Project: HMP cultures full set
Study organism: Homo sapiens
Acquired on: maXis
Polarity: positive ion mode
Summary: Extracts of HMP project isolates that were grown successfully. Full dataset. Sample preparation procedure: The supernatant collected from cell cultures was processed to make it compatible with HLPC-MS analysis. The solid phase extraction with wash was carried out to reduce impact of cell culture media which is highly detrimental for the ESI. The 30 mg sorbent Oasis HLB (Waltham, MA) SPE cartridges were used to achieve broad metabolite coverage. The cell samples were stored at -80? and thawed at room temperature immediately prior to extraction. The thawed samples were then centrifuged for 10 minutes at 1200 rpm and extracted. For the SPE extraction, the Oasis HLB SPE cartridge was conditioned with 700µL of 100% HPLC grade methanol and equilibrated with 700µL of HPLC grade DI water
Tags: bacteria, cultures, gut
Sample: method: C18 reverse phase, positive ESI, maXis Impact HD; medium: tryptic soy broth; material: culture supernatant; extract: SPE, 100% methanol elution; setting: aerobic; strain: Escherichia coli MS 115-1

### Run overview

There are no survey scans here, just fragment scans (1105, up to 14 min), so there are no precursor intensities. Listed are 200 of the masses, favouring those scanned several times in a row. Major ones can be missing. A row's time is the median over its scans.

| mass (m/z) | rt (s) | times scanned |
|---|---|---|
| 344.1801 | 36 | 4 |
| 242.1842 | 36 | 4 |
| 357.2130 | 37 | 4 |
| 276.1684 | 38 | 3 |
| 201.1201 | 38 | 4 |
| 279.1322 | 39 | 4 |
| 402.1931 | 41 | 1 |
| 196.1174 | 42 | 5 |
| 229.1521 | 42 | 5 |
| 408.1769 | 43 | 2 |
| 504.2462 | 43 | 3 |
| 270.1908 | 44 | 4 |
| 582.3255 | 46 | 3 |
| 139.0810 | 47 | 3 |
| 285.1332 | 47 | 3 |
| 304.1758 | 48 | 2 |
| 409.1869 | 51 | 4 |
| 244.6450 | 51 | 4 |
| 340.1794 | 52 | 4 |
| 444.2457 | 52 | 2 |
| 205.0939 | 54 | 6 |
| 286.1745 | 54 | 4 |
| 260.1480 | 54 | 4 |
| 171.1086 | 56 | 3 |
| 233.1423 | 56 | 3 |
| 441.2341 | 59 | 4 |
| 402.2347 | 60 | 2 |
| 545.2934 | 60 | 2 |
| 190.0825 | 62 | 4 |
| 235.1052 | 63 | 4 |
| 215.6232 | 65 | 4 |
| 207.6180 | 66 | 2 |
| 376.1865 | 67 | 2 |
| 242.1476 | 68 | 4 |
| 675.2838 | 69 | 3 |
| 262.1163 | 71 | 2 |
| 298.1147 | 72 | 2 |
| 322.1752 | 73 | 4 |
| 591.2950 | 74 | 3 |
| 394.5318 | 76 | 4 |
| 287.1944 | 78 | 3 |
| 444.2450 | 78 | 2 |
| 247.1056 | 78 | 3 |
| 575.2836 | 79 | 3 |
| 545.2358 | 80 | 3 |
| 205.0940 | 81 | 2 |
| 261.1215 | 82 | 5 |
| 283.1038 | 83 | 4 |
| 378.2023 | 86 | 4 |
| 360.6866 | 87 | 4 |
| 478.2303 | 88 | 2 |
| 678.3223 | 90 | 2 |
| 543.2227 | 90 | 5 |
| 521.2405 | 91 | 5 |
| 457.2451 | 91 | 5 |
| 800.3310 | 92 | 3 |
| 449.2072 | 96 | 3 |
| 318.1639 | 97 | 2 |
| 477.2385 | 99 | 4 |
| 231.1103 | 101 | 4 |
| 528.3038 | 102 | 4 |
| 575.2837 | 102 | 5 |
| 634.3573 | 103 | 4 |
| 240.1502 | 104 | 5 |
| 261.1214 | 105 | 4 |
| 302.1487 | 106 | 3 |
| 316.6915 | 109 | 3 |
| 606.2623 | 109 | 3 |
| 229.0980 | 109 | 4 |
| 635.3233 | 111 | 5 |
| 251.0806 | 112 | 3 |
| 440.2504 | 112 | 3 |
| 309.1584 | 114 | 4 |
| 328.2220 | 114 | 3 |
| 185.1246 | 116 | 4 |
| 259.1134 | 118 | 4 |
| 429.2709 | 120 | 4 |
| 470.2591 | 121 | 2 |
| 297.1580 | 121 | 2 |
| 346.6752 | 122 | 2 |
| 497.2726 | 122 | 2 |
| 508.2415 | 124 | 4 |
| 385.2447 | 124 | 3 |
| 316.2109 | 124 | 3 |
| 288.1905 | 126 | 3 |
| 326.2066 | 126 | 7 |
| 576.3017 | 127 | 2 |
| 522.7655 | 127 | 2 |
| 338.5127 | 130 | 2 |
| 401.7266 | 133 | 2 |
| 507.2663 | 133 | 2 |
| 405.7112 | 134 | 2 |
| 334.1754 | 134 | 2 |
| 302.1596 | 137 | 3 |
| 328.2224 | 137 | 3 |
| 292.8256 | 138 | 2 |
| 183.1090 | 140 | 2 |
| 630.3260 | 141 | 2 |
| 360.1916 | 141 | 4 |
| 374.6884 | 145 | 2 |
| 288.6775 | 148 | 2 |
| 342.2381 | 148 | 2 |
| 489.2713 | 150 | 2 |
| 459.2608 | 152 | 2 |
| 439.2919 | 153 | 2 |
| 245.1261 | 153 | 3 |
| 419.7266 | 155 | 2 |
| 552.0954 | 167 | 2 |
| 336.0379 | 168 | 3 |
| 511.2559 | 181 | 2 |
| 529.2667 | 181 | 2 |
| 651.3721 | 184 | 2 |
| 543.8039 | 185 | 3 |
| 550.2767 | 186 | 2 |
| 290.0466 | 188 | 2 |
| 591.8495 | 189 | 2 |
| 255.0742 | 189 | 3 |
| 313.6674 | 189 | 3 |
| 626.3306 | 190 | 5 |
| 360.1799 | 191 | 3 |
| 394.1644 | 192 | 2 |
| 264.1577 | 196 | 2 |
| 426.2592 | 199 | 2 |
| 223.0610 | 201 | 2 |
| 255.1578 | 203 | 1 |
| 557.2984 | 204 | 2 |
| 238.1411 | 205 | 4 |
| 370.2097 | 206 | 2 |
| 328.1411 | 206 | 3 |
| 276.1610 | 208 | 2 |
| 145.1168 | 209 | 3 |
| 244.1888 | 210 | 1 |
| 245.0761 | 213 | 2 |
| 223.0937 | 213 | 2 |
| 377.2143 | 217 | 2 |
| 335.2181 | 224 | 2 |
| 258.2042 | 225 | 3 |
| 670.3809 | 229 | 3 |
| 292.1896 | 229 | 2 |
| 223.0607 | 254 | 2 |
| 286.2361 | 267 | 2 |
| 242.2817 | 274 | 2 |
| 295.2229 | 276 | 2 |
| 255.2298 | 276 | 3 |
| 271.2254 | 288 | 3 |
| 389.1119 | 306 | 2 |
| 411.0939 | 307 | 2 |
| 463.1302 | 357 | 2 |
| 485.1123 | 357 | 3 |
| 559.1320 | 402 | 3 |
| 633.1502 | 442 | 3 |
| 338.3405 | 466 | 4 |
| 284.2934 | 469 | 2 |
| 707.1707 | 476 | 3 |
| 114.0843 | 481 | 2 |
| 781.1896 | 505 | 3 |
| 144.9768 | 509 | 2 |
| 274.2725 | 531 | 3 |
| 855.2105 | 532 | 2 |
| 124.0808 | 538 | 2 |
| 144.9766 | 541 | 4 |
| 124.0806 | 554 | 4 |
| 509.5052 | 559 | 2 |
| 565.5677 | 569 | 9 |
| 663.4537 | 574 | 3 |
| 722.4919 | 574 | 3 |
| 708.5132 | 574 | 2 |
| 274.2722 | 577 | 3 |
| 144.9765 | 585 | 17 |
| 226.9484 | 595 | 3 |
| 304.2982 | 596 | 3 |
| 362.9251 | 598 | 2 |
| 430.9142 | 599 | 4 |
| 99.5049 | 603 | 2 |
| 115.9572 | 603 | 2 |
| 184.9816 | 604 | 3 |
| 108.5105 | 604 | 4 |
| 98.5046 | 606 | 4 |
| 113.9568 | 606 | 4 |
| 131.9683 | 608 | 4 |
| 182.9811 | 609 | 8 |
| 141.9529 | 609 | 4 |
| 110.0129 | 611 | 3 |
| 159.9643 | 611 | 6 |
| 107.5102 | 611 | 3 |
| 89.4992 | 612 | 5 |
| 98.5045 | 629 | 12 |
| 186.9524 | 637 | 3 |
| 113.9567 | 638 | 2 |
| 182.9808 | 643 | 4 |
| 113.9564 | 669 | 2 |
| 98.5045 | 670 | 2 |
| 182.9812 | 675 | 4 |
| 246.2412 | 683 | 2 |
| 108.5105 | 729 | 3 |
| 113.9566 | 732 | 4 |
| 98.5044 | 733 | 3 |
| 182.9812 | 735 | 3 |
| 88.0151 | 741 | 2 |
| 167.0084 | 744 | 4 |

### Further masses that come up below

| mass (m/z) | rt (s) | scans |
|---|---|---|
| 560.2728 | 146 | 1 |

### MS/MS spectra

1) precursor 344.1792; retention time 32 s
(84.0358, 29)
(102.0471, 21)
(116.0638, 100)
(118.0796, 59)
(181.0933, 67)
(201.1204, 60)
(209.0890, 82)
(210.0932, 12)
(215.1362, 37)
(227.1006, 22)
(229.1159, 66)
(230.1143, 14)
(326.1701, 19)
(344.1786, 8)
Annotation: Likely formula C15H25N3O6 ([M+H]+, ion C15H26N3O6+).

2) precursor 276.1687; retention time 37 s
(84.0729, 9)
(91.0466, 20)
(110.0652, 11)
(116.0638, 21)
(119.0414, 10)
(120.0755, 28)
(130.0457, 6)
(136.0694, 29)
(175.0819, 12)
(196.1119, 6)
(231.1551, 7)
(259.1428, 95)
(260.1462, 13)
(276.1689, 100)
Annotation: Likely formula C15H21N3O2 ([M+H]+, ion C15H22N3O2+). Class: Carboxylic acids and derivatives. This scan alone may not settle the call.
Peaks: m/z 120.0755 C3H10N3O2+; m/z 196.1119 C14H14N+; m/z 259.1428 C15H19N2O2+ (loss of NH3); m/z 276.1689 precursor
Structure candidates for C15H21N3O2 [M+H]+, most likely first: 3-(4-aminobutyl)-6-benzylpiperazine-2,5-dione, NCCCCC1NC(=O)C(Cc2ccccc2)NC1=O (14%); CC(C)(N)CC1NC(=O)C(Cc2ccccc2)NC1=O (in silico) (4%); none of these (82%)

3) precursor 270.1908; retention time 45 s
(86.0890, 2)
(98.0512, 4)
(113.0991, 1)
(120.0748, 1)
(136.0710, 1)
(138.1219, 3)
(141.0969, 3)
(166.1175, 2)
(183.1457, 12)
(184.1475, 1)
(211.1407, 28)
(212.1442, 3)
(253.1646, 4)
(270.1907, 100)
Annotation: Likely formula C12H23N5O2 ([M+H]+, ion C12H24N5O2+).
Peaks: m/z 211.1407 C9H17N5O+•; m/z 253.1646 C12H21N4O2+ (loss of NH3); m/z 270.1907 precursor
Structure candidates for C12H23N5O2 [M+H]+, most likely first: cyclo(L-Leu-Arg), CC(C)CC1NC(=O)C(CCCNC(=N)N)NC1=O (16%); none of these (84%)

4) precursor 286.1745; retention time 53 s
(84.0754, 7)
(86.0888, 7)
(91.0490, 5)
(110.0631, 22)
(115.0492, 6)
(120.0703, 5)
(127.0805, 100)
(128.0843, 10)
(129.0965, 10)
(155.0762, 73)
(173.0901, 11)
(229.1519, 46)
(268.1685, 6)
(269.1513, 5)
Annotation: Likely formula C13H23N3O4 ([M+H]+, ion C13H24N3O4+). Much of the strong signal is not assigned to this ion.

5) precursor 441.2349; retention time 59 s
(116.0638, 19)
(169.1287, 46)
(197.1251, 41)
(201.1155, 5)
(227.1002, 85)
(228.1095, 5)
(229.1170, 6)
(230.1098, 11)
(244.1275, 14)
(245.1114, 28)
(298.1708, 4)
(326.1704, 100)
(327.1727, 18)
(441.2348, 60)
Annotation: Likely formula C20H32N4O7 ([M+H]+, ion C20H33N4O7+).
Peaks: m/z 197.1251 C5H17N4O4+; m/z 227.1002 C10H15N2O4+; m/z 229.1170 C10H17N2O4+; m/z 230.1098 C18H14+•; m/z 244.1275 C10H18N3O4+; m/z 245.1114 C10H17N2O5+; m/z 326.1704 C15H24N3O5+; m/z 441.2348 precursor
Structure candidates for C20H32N4O7 [M+H]+, most likely first: CC(C)C(NC(=O)C1CCCN1)C(=O)NC(CCC(=O)O)C(=O)N1CCCC1C(=O)O (in silico) (15%); none of these (85%)

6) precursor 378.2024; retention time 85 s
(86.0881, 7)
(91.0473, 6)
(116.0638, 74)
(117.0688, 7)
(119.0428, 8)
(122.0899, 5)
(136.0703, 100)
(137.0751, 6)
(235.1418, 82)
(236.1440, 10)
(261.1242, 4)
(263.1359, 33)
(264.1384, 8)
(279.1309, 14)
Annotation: Likely formula C19H27N3O5 ([M+H]+, ion C19H28N3O5+). Class: Carboxylic acids and derivatives.
Peaks: m/z 136.0703 C3H10N3O3+; m/z 235.1418 C13H19N2O2+; m/z 261.1242 C14H17N2O3+
Structure candidates for C19H27N3O5 [M+H]+, most likely first: Tyr-Val-Pro, CC(C)C(NC(=O)C(N)Cc1ccc(O)cc1)C(=O)N1CCCC1C(=O)O (15%); Val-Tyr-Pro, CC(C)C(N)C(=O)NC(Cc1ccc(O)cc1)C(=O)N1CCCC1C(=O)O (7%); none of these (78%)

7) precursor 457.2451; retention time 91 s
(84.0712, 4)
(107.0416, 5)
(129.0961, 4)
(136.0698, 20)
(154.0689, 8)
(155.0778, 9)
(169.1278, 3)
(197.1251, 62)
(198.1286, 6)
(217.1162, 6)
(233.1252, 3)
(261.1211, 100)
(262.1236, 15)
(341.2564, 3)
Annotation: Likely formula C24H32N4O5 ([M+H]+, ion C24H33N4O5+).
Peaks: m/z 197.1251 C5H17N4O4+; m/z 217.1162 C9H17N2O4+; m/z 261.1211 C14H17N2O3+
Structure candidates for C24H32N4O5 [M+H]+, most likely first: Mabetailiamide, CC(C)C1NC(=O)C2CCCN2C(=O)C(Cc2ccc(O)cc2)NC(=O)C2CCCN2C1=O (54%); none of these (46%)

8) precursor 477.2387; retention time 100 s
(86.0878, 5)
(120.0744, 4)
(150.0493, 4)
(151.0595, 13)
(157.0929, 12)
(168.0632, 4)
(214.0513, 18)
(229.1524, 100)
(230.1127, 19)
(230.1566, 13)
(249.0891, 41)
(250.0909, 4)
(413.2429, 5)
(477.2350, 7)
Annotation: Likely formula C20H36N4O7S ([M+H]+, ion C20H37N4O7S+).
Peaks: m/z 151.0595 C5H11O5+; m/z 229.1524 C11H21N2O3+; m/z 230.1127 C9H16N3O4+; m/z 477.2350 precursor
Structure candidates for C20H36N4O7S [M+H]+, most likely first: CCC(C)C(NC(=O)C1CCCN1C(=O)C(CCS(C)=O)NC(=O)C(N)C(C)O)C(=O)O (in silico) (8%); CC(C)CC(NC(=O)C1CCCN1C(=O)C(CCS(C)=O)NC(=O)C(N)C(C)O)C(=O)O (in silico) (3%); none of these (89%)

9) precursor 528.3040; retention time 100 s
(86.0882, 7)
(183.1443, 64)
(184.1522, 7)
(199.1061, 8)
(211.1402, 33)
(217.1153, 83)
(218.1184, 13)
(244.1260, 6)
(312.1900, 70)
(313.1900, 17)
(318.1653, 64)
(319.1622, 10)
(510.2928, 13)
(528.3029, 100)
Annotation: Likely formula C24H41N5O8 ([M+H]+, ion C24H42N5O8+).
Peaks: m/z 199.1061 C9H15N2O3+; m/z 211.1402 C6H19N4O4+; m/z 244.1260 C5H18N5O6+; m/z 312.1900 C15H26N3O4+; m/z 318.1653 C13H24N3O6+; m/z 510.2928 C24H40N5O7+ (loss of H2O); m/z 528.3029 precursor
Structure candidates for C24H41N5O8 [M+H]+, most likely first: CC(C)CC(NC(=O)C1CCCN1)C(=O)NC(C(=O)N1CCCC1C(=O)NC(C(=O)O)C(C)O)C(C)O (in silico) (13%); CCC(C)C(NC(=O)C1CCCN1)C(=O)NC(C(=O)N1CCCC1C(=O)NC(C(=O)O)C(C)O)C(C)O (in silico) (5%); none of these (82%)

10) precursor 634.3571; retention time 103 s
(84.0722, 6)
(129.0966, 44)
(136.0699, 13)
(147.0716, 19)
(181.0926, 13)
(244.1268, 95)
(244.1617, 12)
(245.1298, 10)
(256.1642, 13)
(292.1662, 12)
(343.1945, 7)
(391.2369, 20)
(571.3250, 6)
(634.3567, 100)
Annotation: Likely formula C30H47N7O8 ([M+H]+, ion C30H48N7O8+).
Peaks: m/z 181.0926 C4H13N4O4+; m/z 256.1642 C12H22N3O3+; m/z 391.2369 C25H31N2O2+; m/z 571.3250 C29H43N6O6+ (loss of CH5NO2); m/z 634.3567 precursor
Structure candidates for C30H47N7O8 [M+H]+, most likely first: CC(C)C(NC(=O)C(CCCCN)NC(=O)C(N)Cc1ccc(O)cc1)C(=O)N1CCCC1C(=O)NC(CCC(N)=O)C(=O)O (in silico) (21%); CC(C)C(NC(=O)C(Cc1ccc(O)cc1)NC(=O)C(N)CCCCN)C(=O)N1CCCC1C(=O)NC(CCC(N)=O)C(=O)O (in silico) (4%); none of these (75%)

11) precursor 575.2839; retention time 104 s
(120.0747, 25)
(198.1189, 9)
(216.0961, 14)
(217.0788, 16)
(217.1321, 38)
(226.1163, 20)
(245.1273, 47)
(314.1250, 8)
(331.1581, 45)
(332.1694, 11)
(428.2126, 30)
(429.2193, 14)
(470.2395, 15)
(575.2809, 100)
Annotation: Likely NC(=O)CCC(NC(=O)C1CCCN1C(=O)C1CCCN1C(=O)C(N)Cc1ccccc1)C(=O)NC(CO)C(=O)O or a close isomer (C27H38N6O8, [M+H]+).
Peaks: m/z 217.1321 C13H17N2O+; m/z 245.1273 C14H17N2O2+; m/z 314.1250 C15H16N5O3+; m/z 428.2126 C18H30N5O7+; m/z 429.2193 C20H33N2O8+; m/z 470.2395 C24H32N5O5+; m/z 575.2809 precursor

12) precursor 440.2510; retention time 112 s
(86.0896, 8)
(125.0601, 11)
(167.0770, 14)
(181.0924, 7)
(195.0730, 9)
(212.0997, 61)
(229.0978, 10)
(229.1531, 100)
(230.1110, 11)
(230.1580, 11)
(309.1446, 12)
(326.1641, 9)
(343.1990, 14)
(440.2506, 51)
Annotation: Likely formula C20H33N5O6 ([M+H]+, ion C20H34N5O6+). This scan alone may not settle the call.
Peaks: m/z 125.0601 C7H9O2+; m/z 181.0924 C4H13N4O4+; m/z 229.0978 C13H13N2O2+; m/z 229.1531 C11H21N2O3+; m/z 309.1446 C15H21N2O5+; m/z 440.2506 precursor

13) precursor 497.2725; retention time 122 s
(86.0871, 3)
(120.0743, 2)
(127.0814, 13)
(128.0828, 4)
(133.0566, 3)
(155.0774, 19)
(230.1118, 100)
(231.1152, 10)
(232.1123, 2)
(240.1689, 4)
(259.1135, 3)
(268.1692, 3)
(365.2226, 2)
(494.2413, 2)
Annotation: Tentatively CCC(C)C(NC(=O)C1CCCN1C(=O)CN)C(=O)N1CCCC1C(=O)NC(CC(N)=O)C(=O)O or a related isomer (C22H36N6O7, [M+H]+).
Peaks: m/z 230.1118 C9H16N3O4+

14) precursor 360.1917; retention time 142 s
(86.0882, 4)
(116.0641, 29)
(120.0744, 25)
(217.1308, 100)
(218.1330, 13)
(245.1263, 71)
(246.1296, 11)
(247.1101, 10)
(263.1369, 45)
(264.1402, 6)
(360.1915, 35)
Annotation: Likely formula C19H25N3O4 ([M+H]+, ion C19H26N3O4+). This scan alone may not settle the call.
Peaks: m/z 245.1263 C14H17N2O2+; m/z 247.1101 C18H15O+; m/z 263.1369 C14H19N2O3+ (loss of C5H7NO); m/z 360.1915 precursor
Structure candidates for C19H25N3O4 [M+H]+, most likely first: Pro-Phe-Pro, O=C(NC(Cc1ccccc1)C(=O)N1CCCC1C(=O)O)C1CCCN1 (36%); none of these (64%)

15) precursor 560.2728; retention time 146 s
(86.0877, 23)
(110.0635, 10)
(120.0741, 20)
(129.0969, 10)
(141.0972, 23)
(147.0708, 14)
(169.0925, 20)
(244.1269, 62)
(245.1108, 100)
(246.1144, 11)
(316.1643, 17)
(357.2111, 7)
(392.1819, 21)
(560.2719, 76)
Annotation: Tentatively CC(N)C(=O)N1CCCC1C(=O)NC(Cc1ccccc1)C(=O)N1CCCC1C(=O)NC(CCC(=O)O)C(=O)O or a related isomer (C27H37N5O8, [M+H]+). Class: Polypeptides. This scan alone may not settle the call.
Peaks: m/z 244.1269 C10H18N3O4+; m/z 316.1643 C17H22N3O3+; m/z 357.2111 C16H29N4O5+; m/z 560.2719 precursor

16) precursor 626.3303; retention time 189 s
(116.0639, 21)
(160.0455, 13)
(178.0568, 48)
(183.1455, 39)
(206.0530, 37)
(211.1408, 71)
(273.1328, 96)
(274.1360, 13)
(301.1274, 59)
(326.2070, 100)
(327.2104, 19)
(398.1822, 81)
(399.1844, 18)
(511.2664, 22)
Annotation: Likely formula C31H43N7O7 ([M+H]+, ion C31H44N7O7+).
Peaks: m/z 211.1408 C6H19N4O4+; m/z 398.1822 C20H24N5O4+

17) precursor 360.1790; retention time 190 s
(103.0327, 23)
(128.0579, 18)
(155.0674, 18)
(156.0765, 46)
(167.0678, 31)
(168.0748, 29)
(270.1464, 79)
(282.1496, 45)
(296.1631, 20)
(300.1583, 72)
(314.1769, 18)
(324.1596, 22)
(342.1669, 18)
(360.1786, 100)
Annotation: Likely formula C20H25NO5 ([M+H]+, ion C20H26NO5+).
Peaks: m/z 270.1464 C17H20NO2+ (loss of C3H6O3); m/z 282.1496 C18H20NO2+ (loss of C2H6O3); m/z 296.1631 C19H22NO2+ (loss of CH2O2 + H2O); m/z 300.1583 C18H22NO3+ (loss of C2H4O2); m/z 324.1596 C20H22NO3+ (loss of 2 H2O); m/z 342.1669 C20H24NO4+ (loss of H2O); m/z 360.1786 precursor

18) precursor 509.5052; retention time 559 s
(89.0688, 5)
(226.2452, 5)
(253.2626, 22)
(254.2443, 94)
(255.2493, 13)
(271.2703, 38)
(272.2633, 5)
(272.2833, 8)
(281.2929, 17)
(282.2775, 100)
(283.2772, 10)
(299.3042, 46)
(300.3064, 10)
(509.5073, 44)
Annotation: Tentatively N-[2-(tetradecanoylamino)ethyl]hexadecanamide, CCCCCCCCCCCCCCCC(=O)NCCNC(=O)CCCCCCCCCCCCC or a related isomer (C32H64N2O2, [M+H]+). This scan alone may not settle the call.
Peaks: m/z 253.2626 C16H33N2+; m/z 281.2929 C18H37N2+; m/z 282.2775 C18H36NO+; m/z 299.3042 C18H39N2O+; m/z 509.5073 precursor

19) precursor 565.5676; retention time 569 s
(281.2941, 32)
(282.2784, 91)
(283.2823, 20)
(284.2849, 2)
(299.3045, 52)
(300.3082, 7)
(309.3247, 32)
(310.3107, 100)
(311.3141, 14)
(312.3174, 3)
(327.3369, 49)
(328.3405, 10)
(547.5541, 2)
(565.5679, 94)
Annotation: Likely N-[2-(hexadecanoylamino)ethyl]octadecanamide, CCCCCCCCCCCCCCCCCC(=O)NCCNC(=O)CCCCCCCCCCCCCCC or a close isomer (C36H72N2O2, [M+H]+).
Peaks: m/z 281.2941 C18H37N2+; m/z 282.2784 C18H36NO+; m/z 299.3045 C18H39N2O+; m/z 309.3247 C20H41N2+; m/z 310.3107 C20H40NO+; m/z 327.3369 C20H43N2O+; m/z 565.5679 precursor

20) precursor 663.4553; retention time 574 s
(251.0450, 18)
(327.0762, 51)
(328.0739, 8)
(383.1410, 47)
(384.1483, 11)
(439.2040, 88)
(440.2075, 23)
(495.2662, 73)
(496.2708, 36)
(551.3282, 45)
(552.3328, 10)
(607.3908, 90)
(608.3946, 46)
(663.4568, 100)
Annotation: [M+H]+, C42H63O4P, CC(C)(C)c1ccc(OP(=O)(Oc2ccc(C(C)(C)C)cc2C(C)(C)C)Oc2ccc(C(C)(C)C)cc2C(C)(C)C)c(C(C)(C)C)c1, Tris(2,4-di-tert-butylphenyl)phosphate [level 2].
Peaks: m/z 327.0762 C18H16O4P+; m/z 383.1410 C22H24O4P+; m/z 384.1483 C22H25O4P+•; m/z 439.2040 C26H32O4P+; m/z 495.2662 C30H40O4P+; m/z 551.3282 C34H48O4P+; m/z 607.3908 C38H56O4P+ (loss of C4H8); m/z 608.3946 C38H57O4P+•

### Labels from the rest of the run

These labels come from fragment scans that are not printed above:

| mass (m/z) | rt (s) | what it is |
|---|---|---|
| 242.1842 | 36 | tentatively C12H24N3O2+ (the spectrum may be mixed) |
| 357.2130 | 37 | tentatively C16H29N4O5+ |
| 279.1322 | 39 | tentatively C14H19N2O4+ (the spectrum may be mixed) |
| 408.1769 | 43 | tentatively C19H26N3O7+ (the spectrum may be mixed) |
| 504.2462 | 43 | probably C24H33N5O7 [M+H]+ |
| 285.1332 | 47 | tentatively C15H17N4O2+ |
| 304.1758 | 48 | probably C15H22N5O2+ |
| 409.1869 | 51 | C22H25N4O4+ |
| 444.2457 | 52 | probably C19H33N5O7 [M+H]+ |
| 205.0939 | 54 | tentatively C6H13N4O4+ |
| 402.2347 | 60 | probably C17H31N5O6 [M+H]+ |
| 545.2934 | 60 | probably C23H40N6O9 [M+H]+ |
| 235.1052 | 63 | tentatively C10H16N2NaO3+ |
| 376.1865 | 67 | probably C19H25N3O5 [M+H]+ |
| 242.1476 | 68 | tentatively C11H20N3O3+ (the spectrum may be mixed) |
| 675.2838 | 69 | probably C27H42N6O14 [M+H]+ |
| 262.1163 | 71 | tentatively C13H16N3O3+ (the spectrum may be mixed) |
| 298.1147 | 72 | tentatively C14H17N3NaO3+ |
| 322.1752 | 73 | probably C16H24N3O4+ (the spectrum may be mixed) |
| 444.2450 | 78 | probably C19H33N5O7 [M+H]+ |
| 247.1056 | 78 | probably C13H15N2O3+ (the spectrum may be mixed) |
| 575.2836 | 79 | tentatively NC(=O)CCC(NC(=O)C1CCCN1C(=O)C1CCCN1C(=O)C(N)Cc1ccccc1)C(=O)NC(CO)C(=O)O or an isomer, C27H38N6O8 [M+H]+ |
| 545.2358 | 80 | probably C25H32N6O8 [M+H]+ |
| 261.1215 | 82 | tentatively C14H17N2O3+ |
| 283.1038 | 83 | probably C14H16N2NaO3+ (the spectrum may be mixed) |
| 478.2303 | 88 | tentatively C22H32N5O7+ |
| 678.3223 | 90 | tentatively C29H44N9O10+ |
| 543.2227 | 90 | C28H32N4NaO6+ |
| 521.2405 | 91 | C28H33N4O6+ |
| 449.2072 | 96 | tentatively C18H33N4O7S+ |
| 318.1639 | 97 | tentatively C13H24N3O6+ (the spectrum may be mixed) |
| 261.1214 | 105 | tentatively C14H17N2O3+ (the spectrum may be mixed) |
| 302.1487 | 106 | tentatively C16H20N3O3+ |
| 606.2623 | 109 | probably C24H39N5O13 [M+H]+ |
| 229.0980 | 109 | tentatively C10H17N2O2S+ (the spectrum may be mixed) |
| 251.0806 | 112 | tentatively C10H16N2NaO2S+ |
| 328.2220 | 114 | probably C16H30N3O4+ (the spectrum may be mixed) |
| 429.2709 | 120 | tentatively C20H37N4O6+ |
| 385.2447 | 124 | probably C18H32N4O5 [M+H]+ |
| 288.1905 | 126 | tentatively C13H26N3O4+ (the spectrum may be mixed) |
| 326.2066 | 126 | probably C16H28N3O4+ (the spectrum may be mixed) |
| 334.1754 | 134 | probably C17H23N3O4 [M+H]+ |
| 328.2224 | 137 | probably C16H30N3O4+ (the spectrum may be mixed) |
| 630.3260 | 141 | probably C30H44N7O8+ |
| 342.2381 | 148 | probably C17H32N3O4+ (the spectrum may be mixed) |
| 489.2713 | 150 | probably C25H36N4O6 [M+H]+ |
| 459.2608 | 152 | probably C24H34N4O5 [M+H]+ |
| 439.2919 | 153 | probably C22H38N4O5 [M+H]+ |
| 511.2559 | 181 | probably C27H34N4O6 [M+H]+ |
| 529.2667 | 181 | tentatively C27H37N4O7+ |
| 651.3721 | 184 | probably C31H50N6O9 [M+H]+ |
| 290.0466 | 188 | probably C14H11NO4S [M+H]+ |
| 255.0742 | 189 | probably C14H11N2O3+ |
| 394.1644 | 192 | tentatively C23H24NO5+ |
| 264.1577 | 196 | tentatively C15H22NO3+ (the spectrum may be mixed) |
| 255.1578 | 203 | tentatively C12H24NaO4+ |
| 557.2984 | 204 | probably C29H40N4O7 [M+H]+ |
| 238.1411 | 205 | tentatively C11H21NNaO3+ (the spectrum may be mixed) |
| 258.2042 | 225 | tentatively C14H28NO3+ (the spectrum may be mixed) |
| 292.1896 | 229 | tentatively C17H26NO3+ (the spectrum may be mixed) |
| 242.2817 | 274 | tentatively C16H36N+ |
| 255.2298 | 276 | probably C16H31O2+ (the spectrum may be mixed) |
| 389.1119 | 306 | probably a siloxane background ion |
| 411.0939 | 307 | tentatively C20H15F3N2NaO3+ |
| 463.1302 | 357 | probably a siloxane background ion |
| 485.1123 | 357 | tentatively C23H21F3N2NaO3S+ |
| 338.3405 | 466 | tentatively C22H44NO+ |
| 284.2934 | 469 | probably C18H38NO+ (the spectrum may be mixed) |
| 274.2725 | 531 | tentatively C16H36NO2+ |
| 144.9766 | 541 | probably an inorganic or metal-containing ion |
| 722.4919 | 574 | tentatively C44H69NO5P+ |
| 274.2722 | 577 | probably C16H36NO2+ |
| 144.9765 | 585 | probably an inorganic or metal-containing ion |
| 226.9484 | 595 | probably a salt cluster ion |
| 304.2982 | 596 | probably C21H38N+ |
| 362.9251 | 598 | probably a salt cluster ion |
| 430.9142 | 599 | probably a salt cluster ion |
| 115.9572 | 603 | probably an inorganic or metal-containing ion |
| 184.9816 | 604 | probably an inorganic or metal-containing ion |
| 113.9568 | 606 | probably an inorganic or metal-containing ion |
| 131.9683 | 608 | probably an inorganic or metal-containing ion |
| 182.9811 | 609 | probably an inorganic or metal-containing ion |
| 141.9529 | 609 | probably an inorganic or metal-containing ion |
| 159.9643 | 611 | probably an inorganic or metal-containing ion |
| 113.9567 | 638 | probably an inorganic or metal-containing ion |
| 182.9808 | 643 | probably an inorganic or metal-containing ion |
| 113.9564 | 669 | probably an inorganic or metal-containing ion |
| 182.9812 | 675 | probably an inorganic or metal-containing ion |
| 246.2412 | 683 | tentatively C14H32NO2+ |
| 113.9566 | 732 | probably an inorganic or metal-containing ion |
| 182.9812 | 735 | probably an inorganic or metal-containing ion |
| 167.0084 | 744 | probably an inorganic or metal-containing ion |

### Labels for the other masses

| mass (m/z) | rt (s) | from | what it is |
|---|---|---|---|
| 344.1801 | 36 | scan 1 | probably C15H25N3O6 [M+H]+ |
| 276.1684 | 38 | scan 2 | probably C15H21N3O2 [M+H]+ |
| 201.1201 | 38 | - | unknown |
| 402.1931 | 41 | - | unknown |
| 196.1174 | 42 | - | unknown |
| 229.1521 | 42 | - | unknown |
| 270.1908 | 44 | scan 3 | probably C12H23N5O2 [M+H]+ |
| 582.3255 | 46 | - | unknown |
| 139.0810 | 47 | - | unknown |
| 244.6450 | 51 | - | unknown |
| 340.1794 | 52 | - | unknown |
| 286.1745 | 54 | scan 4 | probably C13H23N3O4 [M+H]+ (the spectrum may be mixed) |
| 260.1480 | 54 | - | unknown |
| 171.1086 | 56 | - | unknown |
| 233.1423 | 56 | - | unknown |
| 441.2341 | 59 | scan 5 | probably C20H32N4O7 [M+H]+ |
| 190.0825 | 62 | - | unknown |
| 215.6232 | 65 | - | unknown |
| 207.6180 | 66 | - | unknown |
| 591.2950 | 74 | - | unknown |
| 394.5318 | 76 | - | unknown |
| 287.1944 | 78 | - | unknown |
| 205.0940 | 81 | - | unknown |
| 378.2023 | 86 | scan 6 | probably C19H27N3O5 [M+H]+ |
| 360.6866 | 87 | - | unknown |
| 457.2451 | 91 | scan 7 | probably C24H32N4O5 [M+H]+ |
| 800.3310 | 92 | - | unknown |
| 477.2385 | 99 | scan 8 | probably C20H36N4O7S [M+H]+ |
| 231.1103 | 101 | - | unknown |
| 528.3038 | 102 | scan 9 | probably C24H41N5O8 [M+H]+ |
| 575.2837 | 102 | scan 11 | likely NC(=O)CCC(NC(=O)C1CCCN1C(=O)C1CCCN1C(=O)C(N)Cc1ccccc1)C(=O)NC(CO)C(=O)O or an isomer, C27H38N6O8 [M+H]+ |
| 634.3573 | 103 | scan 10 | probably C30H47N7O8 [M+H]+ |
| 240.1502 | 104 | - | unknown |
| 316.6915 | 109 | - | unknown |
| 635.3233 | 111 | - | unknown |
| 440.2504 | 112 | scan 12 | probably C20H33N5O6 [M+H]+ |
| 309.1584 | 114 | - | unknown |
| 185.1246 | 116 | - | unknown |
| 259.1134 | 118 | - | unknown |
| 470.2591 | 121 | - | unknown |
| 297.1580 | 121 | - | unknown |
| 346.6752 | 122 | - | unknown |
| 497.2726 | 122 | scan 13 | tentatively CCC(C)C(NC(=O)C1CCCN1C(=O)CN)C(=O)N1CCCC1C(=O)NC(CC(N)=O)C(=O)O or an isomer, C22H36N6O7 [M+H]+ |
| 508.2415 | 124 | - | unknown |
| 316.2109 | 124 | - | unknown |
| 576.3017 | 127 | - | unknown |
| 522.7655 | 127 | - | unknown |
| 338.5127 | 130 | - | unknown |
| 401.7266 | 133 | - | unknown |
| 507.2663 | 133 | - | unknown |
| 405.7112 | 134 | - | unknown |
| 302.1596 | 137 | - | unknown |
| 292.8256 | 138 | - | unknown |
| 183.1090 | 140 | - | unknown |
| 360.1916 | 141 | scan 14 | probably C19H25N3O4 [M+H]+ |
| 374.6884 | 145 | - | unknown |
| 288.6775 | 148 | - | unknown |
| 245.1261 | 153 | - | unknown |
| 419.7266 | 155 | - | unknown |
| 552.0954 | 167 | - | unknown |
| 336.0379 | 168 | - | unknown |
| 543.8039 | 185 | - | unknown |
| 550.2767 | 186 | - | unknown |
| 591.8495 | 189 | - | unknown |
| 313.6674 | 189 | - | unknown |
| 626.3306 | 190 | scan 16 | probably C31H43N7O7 [M+H]+ |
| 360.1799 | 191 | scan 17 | probably C20H25NO5 [M+H]+ |
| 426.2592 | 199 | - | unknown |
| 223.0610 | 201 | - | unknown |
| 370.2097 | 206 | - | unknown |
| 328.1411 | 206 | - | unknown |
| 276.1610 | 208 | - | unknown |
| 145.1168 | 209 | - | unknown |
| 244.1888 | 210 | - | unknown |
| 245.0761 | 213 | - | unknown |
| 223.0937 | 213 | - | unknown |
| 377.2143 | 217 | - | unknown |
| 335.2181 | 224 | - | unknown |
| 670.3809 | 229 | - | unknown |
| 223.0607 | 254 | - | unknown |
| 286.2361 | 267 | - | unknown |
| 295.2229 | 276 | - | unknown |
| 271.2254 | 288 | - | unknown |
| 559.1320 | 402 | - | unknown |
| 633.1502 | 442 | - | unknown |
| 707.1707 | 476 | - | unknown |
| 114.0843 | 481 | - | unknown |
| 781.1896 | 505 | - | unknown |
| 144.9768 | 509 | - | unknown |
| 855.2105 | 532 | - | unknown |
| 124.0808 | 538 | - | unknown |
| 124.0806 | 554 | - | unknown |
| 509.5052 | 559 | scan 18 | tentatively N-[2-(tetradecanoylamino)ethyl]hexadecanamide or an isomer, C32H64N2O2 [M+H]+, usually a lab contaminant |
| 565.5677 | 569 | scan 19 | likely N-[2-(hexadecanoylamino)ethyl]octadecanamide or an isomer, C36H72N2O2 [M+H]+, usually a lab contaminant |
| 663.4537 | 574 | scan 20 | putatively Tris(2,4-di-tert-butylphenyl)phosphate, C42H63O4P [M+H]+, usually a lab contaminant |
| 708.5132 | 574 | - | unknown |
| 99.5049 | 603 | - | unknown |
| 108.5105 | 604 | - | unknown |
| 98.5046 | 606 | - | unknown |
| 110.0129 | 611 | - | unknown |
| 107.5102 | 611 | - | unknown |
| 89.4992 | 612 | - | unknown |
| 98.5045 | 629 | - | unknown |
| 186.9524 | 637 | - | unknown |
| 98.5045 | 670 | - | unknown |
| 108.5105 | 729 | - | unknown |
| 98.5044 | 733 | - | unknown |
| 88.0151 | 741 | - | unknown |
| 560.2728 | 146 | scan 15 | tentatively CC(N)C(=O)N1CCCC1C(=O)NC(Cc1ccccc1)C(=O)N1CCCC1C(=O)NC(CCC(=O)O)C(=O)O or an isomer, C27H37N5O8 [M+H]+ |

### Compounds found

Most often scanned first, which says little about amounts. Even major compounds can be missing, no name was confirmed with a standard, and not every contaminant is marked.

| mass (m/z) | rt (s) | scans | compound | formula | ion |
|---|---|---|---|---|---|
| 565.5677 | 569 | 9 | likely N-[2-(hexadecanoylamino)ethyl]octadecanamide or an isomer, usually a lab contaminant | C36H72N2O2 | [M+H]+ |
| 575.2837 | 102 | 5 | likely NC(=O)CCC(NC(=O)C1CCCN1C(=O)C1CCCN1C(=O)C(N)Cc1ccccc1)C(=O)NC(CO)C(=O)O or an isomer | C27H38N6O8 | [M+H]+ |
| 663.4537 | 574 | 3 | putatively Tris(2,4-di-tert-butylphenyl)phosphate, usually a lab contaminant | C42H63O4P | [M+H]+ |
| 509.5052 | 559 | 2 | tentatively N-[2-(tetradecanoylamino)ethyl]hexadecanamide or an isomer, usually a lab contaminant | C32H64N2O2 | [M+H]+ |
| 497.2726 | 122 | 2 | tentatively CCC(C)C(NC(=O)C1CCCN1C(=O)CN)C(=O)N1CCCC1C(=O)NC(CC(N)=O)C(=O)O or an isomer | C22H36N6O7 | [M+H]+ |
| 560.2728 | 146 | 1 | tentatively CC(N)C(=O)N1CCCC1C(=O)NC(Cc1ccccc1)C(=O)N1CCCC1C(=O)NC(CCC(=O)O)C(=O)O or an isomer | C27H37N5O8 | [M+H]+ |